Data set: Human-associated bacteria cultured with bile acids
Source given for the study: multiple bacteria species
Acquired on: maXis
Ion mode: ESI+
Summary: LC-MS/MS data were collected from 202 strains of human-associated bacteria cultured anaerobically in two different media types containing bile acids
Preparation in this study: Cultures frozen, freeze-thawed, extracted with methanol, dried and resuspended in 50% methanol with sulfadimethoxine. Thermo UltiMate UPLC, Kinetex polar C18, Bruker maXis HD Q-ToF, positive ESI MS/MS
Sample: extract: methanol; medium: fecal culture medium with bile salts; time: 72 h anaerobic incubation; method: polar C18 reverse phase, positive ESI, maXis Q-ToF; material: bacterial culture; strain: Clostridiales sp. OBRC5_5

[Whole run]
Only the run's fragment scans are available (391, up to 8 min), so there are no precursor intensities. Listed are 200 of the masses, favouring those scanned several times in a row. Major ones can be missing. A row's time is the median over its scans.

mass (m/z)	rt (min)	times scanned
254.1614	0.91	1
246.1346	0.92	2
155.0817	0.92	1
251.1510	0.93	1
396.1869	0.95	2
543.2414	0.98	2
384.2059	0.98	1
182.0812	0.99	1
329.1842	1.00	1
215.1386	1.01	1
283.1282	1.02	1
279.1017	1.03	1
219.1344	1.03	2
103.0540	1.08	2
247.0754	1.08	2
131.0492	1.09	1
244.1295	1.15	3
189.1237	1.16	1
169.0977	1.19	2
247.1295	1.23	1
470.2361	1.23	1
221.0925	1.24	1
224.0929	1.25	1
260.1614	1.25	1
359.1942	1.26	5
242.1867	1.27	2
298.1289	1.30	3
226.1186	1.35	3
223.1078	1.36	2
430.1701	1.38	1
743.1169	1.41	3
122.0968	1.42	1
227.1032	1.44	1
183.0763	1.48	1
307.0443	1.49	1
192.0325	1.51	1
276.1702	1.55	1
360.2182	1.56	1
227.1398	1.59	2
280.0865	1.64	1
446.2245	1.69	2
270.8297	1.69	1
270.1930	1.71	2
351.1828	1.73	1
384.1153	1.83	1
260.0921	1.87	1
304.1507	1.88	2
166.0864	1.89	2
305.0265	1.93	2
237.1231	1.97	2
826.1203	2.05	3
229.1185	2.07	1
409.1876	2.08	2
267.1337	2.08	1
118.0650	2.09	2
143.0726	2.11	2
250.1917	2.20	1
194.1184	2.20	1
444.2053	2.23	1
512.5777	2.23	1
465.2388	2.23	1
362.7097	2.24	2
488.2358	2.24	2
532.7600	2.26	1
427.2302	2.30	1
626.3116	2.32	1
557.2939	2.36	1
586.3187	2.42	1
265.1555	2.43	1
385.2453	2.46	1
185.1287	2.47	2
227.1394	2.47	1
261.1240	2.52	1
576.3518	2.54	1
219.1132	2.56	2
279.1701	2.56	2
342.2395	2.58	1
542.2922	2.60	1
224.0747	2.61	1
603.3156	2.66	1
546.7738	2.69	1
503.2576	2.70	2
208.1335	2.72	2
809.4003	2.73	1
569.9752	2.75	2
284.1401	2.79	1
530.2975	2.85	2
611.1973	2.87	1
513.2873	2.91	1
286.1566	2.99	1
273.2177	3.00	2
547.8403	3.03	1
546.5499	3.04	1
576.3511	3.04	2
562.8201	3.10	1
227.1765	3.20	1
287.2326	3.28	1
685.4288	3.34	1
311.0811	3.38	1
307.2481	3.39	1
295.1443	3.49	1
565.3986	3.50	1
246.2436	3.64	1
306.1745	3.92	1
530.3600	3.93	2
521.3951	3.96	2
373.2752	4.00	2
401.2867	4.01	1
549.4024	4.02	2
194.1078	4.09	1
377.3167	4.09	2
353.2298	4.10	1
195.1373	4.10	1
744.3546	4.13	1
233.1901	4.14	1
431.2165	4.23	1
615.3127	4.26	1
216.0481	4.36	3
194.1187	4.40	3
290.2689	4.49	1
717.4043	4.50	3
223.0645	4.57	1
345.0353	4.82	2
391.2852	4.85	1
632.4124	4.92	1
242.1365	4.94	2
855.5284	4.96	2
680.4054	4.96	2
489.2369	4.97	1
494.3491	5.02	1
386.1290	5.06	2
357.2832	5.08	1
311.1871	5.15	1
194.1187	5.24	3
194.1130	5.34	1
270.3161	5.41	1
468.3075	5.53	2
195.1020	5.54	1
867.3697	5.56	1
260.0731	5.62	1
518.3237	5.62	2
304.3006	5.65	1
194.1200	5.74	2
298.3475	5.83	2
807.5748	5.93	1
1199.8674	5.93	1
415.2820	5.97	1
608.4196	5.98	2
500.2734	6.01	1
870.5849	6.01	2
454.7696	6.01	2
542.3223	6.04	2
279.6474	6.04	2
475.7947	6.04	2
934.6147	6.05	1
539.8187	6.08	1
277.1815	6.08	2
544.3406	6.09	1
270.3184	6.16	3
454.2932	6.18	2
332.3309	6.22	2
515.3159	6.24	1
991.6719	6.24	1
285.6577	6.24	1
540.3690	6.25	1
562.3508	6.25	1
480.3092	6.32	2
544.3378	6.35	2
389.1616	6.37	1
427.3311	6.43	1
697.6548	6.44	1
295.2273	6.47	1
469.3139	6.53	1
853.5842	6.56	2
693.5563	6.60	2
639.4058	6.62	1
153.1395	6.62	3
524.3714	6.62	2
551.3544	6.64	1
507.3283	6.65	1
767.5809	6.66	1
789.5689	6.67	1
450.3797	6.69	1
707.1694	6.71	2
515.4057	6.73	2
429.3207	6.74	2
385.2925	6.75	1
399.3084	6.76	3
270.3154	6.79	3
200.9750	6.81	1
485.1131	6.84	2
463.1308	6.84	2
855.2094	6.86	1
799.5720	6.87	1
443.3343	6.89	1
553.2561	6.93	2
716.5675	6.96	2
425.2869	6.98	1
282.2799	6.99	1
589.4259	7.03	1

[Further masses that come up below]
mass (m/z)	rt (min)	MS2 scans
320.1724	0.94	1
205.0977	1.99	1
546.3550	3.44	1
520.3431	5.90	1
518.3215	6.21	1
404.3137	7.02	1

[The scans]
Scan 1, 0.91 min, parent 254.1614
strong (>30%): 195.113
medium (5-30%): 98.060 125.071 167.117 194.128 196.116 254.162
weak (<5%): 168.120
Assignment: [M+H]+ of C11H19N5O2; a weak lead is Verpacamide A, NC(N)=NCCCC1NC(=O)C2CCCN2C1=O or something close to it. Class: Carboxylic acids and derivatives.
Annotated peaks:
  254.162: C11H20N5O2+ (precursor)
  195.113: C10H15N2O2+
  194.128: C10H16N3O+
  167.117: C9H15N2O+
  125.071: C6H9N2O+
  98.060: C5H8NO+

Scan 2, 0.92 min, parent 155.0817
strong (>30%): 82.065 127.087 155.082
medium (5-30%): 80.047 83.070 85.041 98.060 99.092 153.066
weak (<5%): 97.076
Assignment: Likely Cyclo-prolylglycine, O=C1NCC(=O)N2CCCC12 or a close isomer (C7H10N2O2, [M+H]+). Class: Carboxylic acids and derivatives.
Annotated peaks:
  155.082: C7H11N2O2+ (precursor)
  127.087: C6H11N2O+
  99.092: C5H11N2+
  98.060: C5H8NO+
  97.076: C5H9N2+
  82.065: C5H8N+

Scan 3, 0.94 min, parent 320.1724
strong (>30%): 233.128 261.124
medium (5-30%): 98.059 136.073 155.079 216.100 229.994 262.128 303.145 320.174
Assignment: [M+H]+ of C15H21N5O3; a weak lead is N=C(N)NCCCC1NC(=O)C(Cc2ccc(O)cc2)NC1=O or something close to it.
Annotated peaks:
  320.174: C15H22N5O3+ (precursor)
  303.145: C15H19N4O3+
  261.124: C14H17N2O3+
  233.128: C13H17N2O2+
  216.100: C11H12N4O+•
  98.059: C5H8NO+

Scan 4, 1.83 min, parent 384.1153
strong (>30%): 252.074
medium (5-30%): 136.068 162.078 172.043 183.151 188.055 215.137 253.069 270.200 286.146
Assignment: [M+H]+ of C14H17N5O8; best candidate, uncertain: S-N6-succinyladenosine, O=C(O)CC(Nc1ncnc2c1ncn2C1OC(CO)C(O)C1O)C(=O)O.
Possible structures for C14H17N5O8 [M+H]+ (probability):
  S-N6-succinyladenosine, O=C(O)CC(Nc1ncnc2c1ncn2C1OC(CO)C(O)C1O)C(=O)O, p=51%
  other, p=49%
Annotated peaks:
  253.069: C10H11N3O5+•
  188.055: C7H10NO5+
  162.078: C7H8N5+

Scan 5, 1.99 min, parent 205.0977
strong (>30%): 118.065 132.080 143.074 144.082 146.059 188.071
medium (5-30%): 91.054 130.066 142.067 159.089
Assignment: Tryptophan, C11H12N2O2, [M+H]+, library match (level 2). SMILES NC(Cc1c[nH]c2ccccc12)C(=O)O Isomers are not excluded. (Organoheterocyclic compounds > Indoles and derivatives).
Annotated peaks:
  188.071: C11H10NO2+
  144.082: C10H10N+
  143.074: C10H9N+•
  132.080: C9H10N+ from *Cc1c[nH]c2ccccc12
  130.066: C9H8N+ indolylmethyl (quinolinium)
  118.065: C8H8N+ from *c1c[nH]c2ccccc12
  91.054: C7H7+

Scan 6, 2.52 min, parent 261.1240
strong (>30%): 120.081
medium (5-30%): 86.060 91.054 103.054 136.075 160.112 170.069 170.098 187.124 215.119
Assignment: C14H16N2O3, [M+H]+: cyclo(-L-Phe-D-6-Hyp) or an isomer (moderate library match). O=C1C(Cc2ccccc2)NC(=O)C2(O)CCCN12.
Annotated peaks:
  215.119: C13H15N2O+
  187.124: C12H15N2+
  160.112: C11H14N+
  120.081: C8H10N+
  103.054: C8H7+
  91.054: C7H7+
  86.060: C4H8NO+

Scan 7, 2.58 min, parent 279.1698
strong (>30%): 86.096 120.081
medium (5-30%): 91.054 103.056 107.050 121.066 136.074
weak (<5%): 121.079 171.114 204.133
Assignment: Likely H-Ile-Phe, CCC(C)C(N)C(=O)NC(Cc1ccccc1)C(=O)O or a close isomer (C15H22N2O3, [M+H]+). Class: Carboxylic acids and derivatives.
Annotated peaks:
  120.081: C8H10N+
  107.050: C7H7O+
  91.054: C7H7+
  86.096: C5H12N+

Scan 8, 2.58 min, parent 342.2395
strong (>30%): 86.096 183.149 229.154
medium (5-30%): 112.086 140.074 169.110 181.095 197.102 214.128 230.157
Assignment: [M+H]+ of C17H31N3O4; a weak lead is diprotin A, CCC(C)C(N)C(=O)N1CCCC1C(=O)NC(C(=O)O)C(C)CC or something close to it. Class: Carboxylic acids and derivatives.
Possible structures for C17H31N3O4 [M+H]+ (probability):
  diprotin A, CCC(C)C(N)C(=O)N1CCCC1C(=O)NC(C(=O)O)C(C)CC, p=41%
  Leu-Pro-Ile, CCC(C)C(NC(=O)C1CCCN1C(=O)C(N)CC(C)C)C(=O)O, p=6%
  Ile-Pro-Leu, CCC(C)C(N)C(=O)N1CCCC1C(=O)NC(CC(C)C)C(=O)O, p=5%
  other, p=48%
Annotated peaks:
  229.154: C11H21N2O3+
  183.149: C10H19N2O+
  112.086: C5H10N3+
  86.096: C5H12N+

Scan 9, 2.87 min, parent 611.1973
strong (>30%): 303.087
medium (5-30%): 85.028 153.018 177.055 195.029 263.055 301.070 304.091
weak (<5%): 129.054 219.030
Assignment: [M+H]+ of C28H34O15; a weak lead is Hesperidin, COc1ccc(C2CC(=O)c3c(O)cc(OC4OC(COC5OC(C)C(O)C(O)C5O)C(O)C(O)C4O)cc3O2)cc1O or something close to it. Class: Flavonoids.
Annotated peaks:
  303.087: C16H15O6+
  301.070: C16H13O6+
  263.055: C13H11O6+
  195.029: C9H7O5+
  177.055: C10H9O3+
  153.018: C7H5O4+
  85.028: C4H5O2+

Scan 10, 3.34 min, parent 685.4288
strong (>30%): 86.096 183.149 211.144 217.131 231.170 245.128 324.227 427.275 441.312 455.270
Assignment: [M+H]+ of C36H56N6O7; a weak lead is CCC(C)C(NC(=O)C(NC(=O)C1CCCN1C(=O)C(Cc1ccccc1)NC(=O)C1CCCN1)C(C)CC)C(=O)NC(C(=O)O)C(C)C or something close to it. Class: Polypeptides.
Possible structures for C36H56N6O7 [M+H]+ (probability):
  CCC(C)C(NC(=O)C(NC(=O)C1CCCN1C(=O)C(Cc1ccccc1)NC(=O)C1CCCN1)C(C)CC)C(=O)NC(C(=O)O)C(C)C, p=15%
  other, p=85%
Annotated peaks:
  441.312: C27H41N2O3+
  245.128: C14H17N2O2+
  231.170: C11H23N2O3+
  211.144: C11H19N2O2+
  183.149: C10H19N2O+
  86.096: C5H12N+

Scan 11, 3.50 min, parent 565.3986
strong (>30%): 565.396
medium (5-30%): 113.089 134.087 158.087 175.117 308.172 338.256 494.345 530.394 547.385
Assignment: [M+H]+ of C30H52N4O6; a weak lead is Arg-CA, CC(CCC(=O)NC(CCCNC(=N)N)C(=O)O)C1CCC2C3C(O)CC4CC(O)CCC4(C)C3CC(O)C12C or something close to it. A better scan would help confirm this.
Annotated peaks:
  565.396: C30H53N4O6+ (precursor)
  547.385: C30H51N4O5+
  494.345: C26H46N4O5+•
  338.256: C16H36NO6+
  308.172: C16H24N2O4+•

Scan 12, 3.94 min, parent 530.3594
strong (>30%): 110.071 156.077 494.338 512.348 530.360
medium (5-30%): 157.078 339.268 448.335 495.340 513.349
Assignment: Level 2: His-DCA | C30H47N3O5 | [M+H]+ | CC(CCC(=O)NC(Cc1c[nH]cn1)C(=O)O)C1CCC2C3CCC4CC(O)CCC4(C)C3CC(O)C12C Could also be His-CDCA (CC(CCC(=O)NC(Cc1c[nH]cn1)C(=O)O)C1CCC2C3C(O)CC4CC(O)CCC4(C)C3CCC12C).
Annotated peaks:
  530.360: C30H48N3O5+ (precursor)
  512.348: C30H46N3O4+
  494.338: C30H44N3O3+
  448.335: C29H42N3O+
  339.268: C24H35O+
  156.077: C6H10N3O2+
  110.071: C5H8N3+

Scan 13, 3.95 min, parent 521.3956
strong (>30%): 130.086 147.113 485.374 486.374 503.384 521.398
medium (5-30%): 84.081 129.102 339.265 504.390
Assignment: Formula C30H52N2O5, ion [M+H]+. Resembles Lys-DCA (C1CC2(C)C(CCC3C2CC(O)C2(C)C(C(C)CCC(=O)NC(CCCCN)C(=O)O)CCC32)CC1O) but not peak for peak; possibly an isomer. The spectrum does not separate it from Lys-CDCA (CC(CCC(=O)NC(CCCCN)C(=O)O)C1CCC2C3C(O)CC4CC(O)CCC4(C)C3CCC12C).
Annotated peaks:
  521.398: C30H53N2O5+ (precursor)
  504.390: C30H52N2O4+•
  503.384: C30H51N2O4+
  485.374: C30H49N2O3+
  147.113: C6H15N2O2+
  130.086: C6H12NO2+
  129.102: C6H13N2O+
  84.081: C5H10N+

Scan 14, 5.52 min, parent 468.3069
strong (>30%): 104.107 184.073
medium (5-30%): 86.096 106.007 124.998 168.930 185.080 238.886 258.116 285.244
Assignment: Fragments are those of a lysophosphatidylcholine. Mass fits LPC 14:0, C22H46NO7P, as [M+H]+. Branching and the place of the chain on the backbone are not determined.
Annotated peaks:
  285.244: C17H33O3+
  184.073: C5H15NO4P+
  104.107: C5H14NO+
  86.096: C5H12N+

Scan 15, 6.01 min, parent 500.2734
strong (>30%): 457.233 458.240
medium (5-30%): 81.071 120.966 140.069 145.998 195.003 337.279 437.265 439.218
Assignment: Tentatively the lipid LPE 18:2 (C23H44NO7P, [M+Na]+).
Annotated peaks:
  457.233: C21H39NaO7P+
  195.003: C3H9NaO6P+
  145.998: C2H6NNaO3P+
  140.069: C5H11NNaO2+
  81.071: C6H9+

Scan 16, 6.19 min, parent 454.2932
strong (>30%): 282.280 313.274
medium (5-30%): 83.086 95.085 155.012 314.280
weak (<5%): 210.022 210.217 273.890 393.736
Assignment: LPE 16:0, C21H44NO7P, [M+H]+; lysophosphatidylethanolamine by its class-specific fragments. Branching and the place of the chain on the backbone are not determined.
Annotated peaks:
  313.274: C19H37O3+
  282.280: C18H36NO+
  83.086: C6H11+

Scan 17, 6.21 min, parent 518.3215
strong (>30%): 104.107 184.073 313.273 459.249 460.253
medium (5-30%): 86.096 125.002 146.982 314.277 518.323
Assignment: Tentative: LPC 16:0 (C24H50NO7P, [M+Na]+). The spectrum gives chain length, not branching or attachment site. Compound class: lysophosphatidylcholine.
Annotated peaks:
  518.323: C24H50NNaO7P+ (precursor)
  459.249: C21H41NaO7P+
  313.273: C19H37O3+
  146.982: C2H5NaO4P+
  104.107: C5H14NO+
  86.096: C5H12N+

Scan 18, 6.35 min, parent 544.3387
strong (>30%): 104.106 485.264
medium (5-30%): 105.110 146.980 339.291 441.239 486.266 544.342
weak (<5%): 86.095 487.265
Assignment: Level 3: C26H52NO7P | [M+Na]+ | LPC 18:1 or isomer. (lysophosphatidylcholine).
Annotated peaks:
  544.342: C26H52NNaO7P+ (precursor)
  485.264: C23H43NaO7P+
  441.239: C21H39NaO6P+
  339.291: C21H39O3+
  104.106: C5H14NO+

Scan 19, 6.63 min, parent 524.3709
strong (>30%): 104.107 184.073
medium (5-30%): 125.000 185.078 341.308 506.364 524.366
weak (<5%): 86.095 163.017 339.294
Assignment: lysophosphatidylcholine; LPC 18:0; C26H54NO7P; [M+H]+. The spectrum gives chain length, not branching or attachment site.
Annotated peaks:
  524.366: C26H55NO7P+ (precursor)
  506.364: C26H53NO6P+
  184.073: C5H15NO4P+
  125.000: C2H6O4P+
  104.107: C5H14NO+

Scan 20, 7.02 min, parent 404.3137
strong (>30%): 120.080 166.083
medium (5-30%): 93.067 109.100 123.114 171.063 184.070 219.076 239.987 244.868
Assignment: [M+H]+ of C25H41NO3; a weak lead is Phe-C16:0, CCCCCCCCCCCCCCCC(=O)NC(Cc1ccccc1)C(=O)O or something close to it. Class: Carboxylic acids and derivatives.
Possible structures for C25H41NO3 [M+H]+ (probability):
  Phe-C16:0, CCCCCCCCCCCCCCCC(=O)NC(Cc1ccccc1)C(=O)O, p=20%
  other, p=80%
Annotated peaks:
  120.080: C8H10N+
  109.100: C8H13+

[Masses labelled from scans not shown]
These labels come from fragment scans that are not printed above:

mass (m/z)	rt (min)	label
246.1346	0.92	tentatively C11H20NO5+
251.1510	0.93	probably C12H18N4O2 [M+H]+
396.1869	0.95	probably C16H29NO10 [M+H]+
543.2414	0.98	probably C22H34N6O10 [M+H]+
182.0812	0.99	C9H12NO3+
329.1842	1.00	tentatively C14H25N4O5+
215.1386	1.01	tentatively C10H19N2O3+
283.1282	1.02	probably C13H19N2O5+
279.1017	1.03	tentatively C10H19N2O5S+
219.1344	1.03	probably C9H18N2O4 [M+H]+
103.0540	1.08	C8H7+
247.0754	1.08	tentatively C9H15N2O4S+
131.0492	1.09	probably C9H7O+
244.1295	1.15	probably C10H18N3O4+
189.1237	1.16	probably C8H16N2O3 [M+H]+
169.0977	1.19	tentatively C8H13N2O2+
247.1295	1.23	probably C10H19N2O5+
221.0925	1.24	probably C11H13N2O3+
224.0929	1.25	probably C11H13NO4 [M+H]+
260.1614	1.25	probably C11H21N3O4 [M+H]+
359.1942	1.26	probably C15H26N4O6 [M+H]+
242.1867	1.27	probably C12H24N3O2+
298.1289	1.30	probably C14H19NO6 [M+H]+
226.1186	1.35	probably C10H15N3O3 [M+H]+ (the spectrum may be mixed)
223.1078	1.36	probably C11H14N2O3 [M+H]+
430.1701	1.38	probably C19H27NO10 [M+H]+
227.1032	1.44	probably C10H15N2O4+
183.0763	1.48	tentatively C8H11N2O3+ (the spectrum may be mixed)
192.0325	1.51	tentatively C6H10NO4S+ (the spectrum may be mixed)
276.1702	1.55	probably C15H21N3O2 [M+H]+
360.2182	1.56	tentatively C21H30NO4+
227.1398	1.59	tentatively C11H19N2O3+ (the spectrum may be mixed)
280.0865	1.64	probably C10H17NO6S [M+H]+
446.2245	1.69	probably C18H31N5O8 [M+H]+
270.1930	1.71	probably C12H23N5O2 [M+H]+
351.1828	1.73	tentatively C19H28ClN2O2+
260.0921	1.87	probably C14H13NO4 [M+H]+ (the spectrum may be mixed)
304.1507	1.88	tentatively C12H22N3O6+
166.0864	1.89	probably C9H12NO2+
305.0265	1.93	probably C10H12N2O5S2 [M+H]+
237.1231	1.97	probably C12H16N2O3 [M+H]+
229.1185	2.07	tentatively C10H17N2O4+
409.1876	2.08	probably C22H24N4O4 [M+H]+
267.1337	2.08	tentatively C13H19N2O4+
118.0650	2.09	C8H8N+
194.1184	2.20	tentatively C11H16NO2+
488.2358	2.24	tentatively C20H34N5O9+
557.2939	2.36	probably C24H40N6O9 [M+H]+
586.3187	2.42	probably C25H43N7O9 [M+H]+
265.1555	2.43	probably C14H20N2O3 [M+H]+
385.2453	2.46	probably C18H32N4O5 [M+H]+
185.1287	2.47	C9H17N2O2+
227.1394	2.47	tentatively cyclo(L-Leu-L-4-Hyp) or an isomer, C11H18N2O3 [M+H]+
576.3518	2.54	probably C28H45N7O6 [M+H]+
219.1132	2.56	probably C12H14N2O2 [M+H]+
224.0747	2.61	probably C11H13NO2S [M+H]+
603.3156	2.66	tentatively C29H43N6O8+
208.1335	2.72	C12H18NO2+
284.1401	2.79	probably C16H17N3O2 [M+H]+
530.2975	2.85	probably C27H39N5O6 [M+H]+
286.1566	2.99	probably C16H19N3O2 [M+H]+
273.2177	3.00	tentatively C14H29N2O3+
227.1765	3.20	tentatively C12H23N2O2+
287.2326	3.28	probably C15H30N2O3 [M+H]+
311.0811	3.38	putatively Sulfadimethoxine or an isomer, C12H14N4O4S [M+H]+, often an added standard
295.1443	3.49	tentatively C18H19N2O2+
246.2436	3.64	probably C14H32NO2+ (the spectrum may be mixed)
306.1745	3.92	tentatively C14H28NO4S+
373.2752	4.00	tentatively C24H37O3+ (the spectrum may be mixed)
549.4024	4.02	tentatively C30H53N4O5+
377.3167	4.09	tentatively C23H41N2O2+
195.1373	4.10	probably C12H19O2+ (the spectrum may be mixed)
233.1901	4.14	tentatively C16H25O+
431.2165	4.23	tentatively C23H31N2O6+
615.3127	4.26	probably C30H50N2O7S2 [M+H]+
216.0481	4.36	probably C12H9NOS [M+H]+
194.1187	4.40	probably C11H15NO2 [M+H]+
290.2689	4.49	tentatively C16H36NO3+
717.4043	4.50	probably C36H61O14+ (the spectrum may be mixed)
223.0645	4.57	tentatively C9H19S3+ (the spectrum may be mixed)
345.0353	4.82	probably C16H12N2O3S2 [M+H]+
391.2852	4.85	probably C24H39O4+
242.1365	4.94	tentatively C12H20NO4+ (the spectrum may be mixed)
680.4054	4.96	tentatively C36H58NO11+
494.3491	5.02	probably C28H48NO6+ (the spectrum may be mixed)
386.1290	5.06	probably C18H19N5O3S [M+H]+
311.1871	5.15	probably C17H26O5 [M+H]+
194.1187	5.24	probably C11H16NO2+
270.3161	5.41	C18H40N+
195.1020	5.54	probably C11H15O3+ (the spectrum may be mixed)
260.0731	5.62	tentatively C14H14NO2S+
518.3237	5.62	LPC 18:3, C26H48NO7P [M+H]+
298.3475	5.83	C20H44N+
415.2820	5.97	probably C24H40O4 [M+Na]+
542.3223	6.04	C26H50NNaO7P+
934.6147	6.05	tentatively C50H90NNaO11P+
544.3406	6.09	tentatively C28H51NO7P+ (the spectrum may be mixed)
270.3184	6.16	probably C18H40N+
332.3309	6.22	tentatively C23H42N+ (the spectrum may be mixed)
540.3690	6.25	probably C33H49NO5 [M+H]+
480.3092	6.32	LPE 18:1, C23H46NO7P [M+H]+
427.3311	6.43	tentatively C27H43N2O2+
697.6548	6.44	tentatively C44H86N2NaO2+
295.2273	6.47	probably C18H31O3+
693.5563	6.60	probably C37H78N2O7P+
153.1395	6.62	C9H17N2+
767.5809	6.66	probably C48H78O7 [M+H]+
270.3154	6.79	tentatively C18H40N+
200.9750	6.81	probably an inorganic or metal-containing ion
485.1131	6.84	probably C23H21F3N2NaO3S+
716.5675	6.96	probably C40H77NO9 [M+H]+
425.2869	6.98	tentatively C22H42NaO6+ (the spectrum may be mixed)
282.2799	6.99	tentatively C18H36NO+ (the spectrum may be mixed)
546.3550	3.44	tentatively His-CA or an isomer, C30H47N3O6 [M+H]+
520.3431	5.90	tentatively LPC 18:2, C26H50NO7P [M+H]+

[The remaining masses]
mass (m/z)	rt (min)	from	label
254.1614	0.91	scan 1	tentatively Verpacamide A or an isomer, C11H19N5O2 [M+H]+
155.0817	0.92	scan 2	likely Cyclo-prolylglycine or an isomer, C7H10N2O2 [M+H]+
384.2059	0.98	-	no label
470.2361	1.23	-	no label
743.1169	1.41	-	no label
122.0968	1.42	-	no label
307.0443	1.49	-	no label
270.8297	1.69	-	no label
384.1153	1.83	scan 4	tentatively S-N6-succinyladenosine, C14H17N5O8 [M+H]+
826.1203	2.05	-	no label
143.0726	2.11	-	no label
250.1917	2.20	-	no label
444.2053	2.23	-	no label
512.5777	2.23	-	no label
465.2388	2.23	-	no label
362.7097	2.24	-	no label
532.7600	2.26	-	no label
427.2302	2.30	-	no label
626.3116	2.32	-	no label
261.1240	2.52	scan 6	tentatively cyclo(-L-Phe-D-6-Hyp) or an isomer, C14H16N2O3 [M+H]+
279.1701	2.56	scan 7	likely H-Ile-Phe or an isomer, C15H22N2O3 [M+H]+
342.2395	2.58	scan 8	tentatively diprotin A or an isomer, C17H31N3O4 [M+H]+
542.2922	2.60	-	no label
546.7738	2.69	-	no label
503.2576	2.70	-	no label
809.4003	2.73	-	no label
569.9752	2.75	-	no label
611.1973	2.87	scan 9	tentatively Hesperidin or an isomer, C28H34O15 [M+H]+
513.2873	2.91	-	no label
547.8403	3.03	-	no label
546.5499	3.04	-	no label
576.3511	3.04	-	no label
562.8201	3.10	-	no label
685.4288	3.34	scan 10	tentatively CCC(C)C(NC(=O)C(NC(=O)C1CCCN1C(=O)C(Cc1ccccc1)NC(=O)C1CCCN1)C(C)CC)C(=O)NC(C(=O)O)C(C)C or an isomer, C36H56N6O7 [M+H]+
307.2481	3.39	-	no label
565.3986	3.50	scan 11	tentatively Arg-CA or an isomer, C30H52N4O6 [M+H]+
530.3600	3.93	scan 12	putatively His-DCA or an isomer, C30H47N3O5 [M+H]+
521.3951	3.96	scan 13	tentatively Lys-DCA or an isomer, C30H52N2O5 [M+H]+
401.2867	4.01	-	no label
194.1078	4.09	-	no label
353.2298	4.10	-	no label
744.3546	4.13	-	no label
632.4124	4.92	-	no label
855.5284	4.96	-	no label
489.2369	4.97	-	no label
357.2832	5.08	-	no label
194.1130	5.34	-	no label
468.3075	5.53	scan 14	LPC 14:0, C22H46NO7P [M+H]+
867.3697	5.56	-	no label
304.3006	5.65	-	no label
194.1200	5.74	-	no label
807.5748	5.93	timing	probably [2M+Na]+ of the molecule that gives 415.2820 (C24H40O4)
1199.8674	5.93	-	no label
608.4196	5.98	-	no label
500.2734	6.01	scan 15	tentatively LPE 18:2, C23H44NO7P [M+Na]+
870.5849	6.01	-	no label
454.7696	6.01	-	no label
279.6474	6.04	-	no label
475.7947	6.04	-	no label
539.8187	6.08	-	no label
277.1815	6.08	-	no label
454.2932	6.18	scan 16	LPE 16:0, C21H44NO7P [M+H]+
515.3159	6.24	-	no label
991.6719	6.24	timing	probably [2M+H]+ of the molecule that gives 518.3215 (tentatively LPC 16:0 or an isomer)
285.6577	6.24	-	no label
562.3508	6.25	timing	probably [M+Na]+ of the molecule that gives 540.3690 (C33H49NO5)
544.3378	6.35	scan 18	tentatively LPC 18:1 or an isomer, C26H52NO7P [M+Na]+
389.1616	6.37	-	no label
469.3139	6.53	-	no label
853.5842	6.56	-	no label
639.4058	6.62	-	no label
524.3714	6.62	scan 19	LPC 18:0, C26H54NO7P [M+H]+
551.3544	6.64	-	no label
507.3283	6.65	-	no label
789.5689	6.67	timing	probably [M+Na]+ of the molecule that gives 767.5809 (C48H78O7)
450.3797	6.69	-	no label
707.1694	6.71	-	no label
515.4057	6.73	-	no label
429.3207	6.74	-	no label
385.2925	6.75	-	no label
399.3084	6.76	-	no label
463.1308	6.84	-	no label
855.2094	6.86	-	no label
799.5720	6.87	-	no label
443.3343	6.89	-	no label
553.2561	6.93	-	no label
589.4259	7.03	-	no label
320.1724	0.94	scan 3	tentatively N=C(N)NCCCC1NC(=O)C(Cc2ccc(O)cc2)NC1=O or an isomer, C15H21N5O3 [M+H]+
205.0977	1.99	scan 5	putatively Tryptophan, C11H12N2O2 [M+H]+
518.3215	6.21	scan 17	tentatively LPC 16:0 or an isomer, C24H50NO7P [M+Na]+
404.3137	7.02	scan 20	tentatively Phe-C16:0 or an isomer, C25H41NO3 [M+H]+

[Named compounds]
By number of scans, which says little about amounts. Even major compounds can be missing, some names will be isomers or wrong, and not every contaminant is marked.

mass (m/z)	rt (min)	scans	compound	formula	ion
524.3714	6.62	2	LPC 18:0	C26H54NO7P	[M+H]+
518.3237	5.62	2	LPC 18:3	C26H48NO7P	[M+H]+
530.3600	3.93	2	putatively His-DCA or an isomer	C30H47N3O5	[M+H]+
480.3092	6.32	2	LPE 18:1	C23H46NO7P	[M+H]+
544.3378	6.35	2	tentatively LPC 18:1 or an isomer	C26H52NO7P	[M+Na]+
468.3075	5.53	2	LPC 14:0	C22H46NO7P	[M+H]+
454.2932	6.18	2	LPE 16:0	C21H44NO7P	[M+H]+
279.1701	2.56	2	likely H-Ile-Phe or an isomer	C15H22N2O3	[M+H]+
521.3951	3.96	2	tentatively Lys-DCA or an isomer	C30H52N2O5	[M+H]+
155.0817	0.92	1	likely Cyclo-prolylglycine or an isomer	C7H10N2O2	[M+H]+
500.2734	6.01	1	tentatively LPE 18:2	C23H44NO7P	[M+Na]+
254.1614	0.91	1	tentatively Verpacamide A or an isomer	C11H19N5O2	[M+H]+
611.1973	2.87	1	tentatively Hesperidin or an isomer	C28H34O15	[M+H]+
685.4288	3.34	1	tentatively CCC(C)C(NC(=O)C(NC(=O)C1CCCN1C(=O)C(Cc1ccccc1)NC(=O)C1CCCN1)C(C)CC)C(=O)NC(C(=O)O)C(C)C or an isomer	C36H56N6O7	[M+H]+
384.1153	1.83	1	tentatively S-N6-succinyladenosine	C14H17N5O8	[M+H]+
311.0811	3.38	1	putatively Sulfadimethoxine or an isomer, often an added standard	C12H14N4O4S	[M+H]+
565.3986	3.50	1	tentatively Arg-CA or an isomer	C30H52N4O6	[M+H]+
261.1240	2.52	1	tentatively cyclo(-L-Phe-D-6-Hyp) or an isomer	C14H16N2O3	[M+H]+
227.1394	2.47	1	tentatively cyclo(L-Leu-L-4-Hyp) or an isomer	C11H18N2O3	[M+H]+
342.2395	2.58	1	tentatively diprotin A or an isomer	C17H31N3O4	[M+H]+
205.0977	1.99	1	putatively Tryptophan	C11H12N2O2	[M+H]+
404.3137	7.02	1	tentatively Phe-C16:0 or an isomer	C25H41NO3	[M+H]+
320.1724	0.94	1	tentatively N=C(N)NCCCC1NC(=O)C(Cc2ccc(O)cc2)NC1=O or an isomer	C15H21N5O3	[M+H]+
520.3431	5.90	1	tentatively LPC 18:2	C26H50NO7P	[M+H]+
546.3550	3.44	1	tentatively His-CA or an isomer	C30H47N3O6	[M+H]+
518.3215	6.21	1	tentatively LPC 16:0 or an isomer	C24H50NO7P	[M+Na]+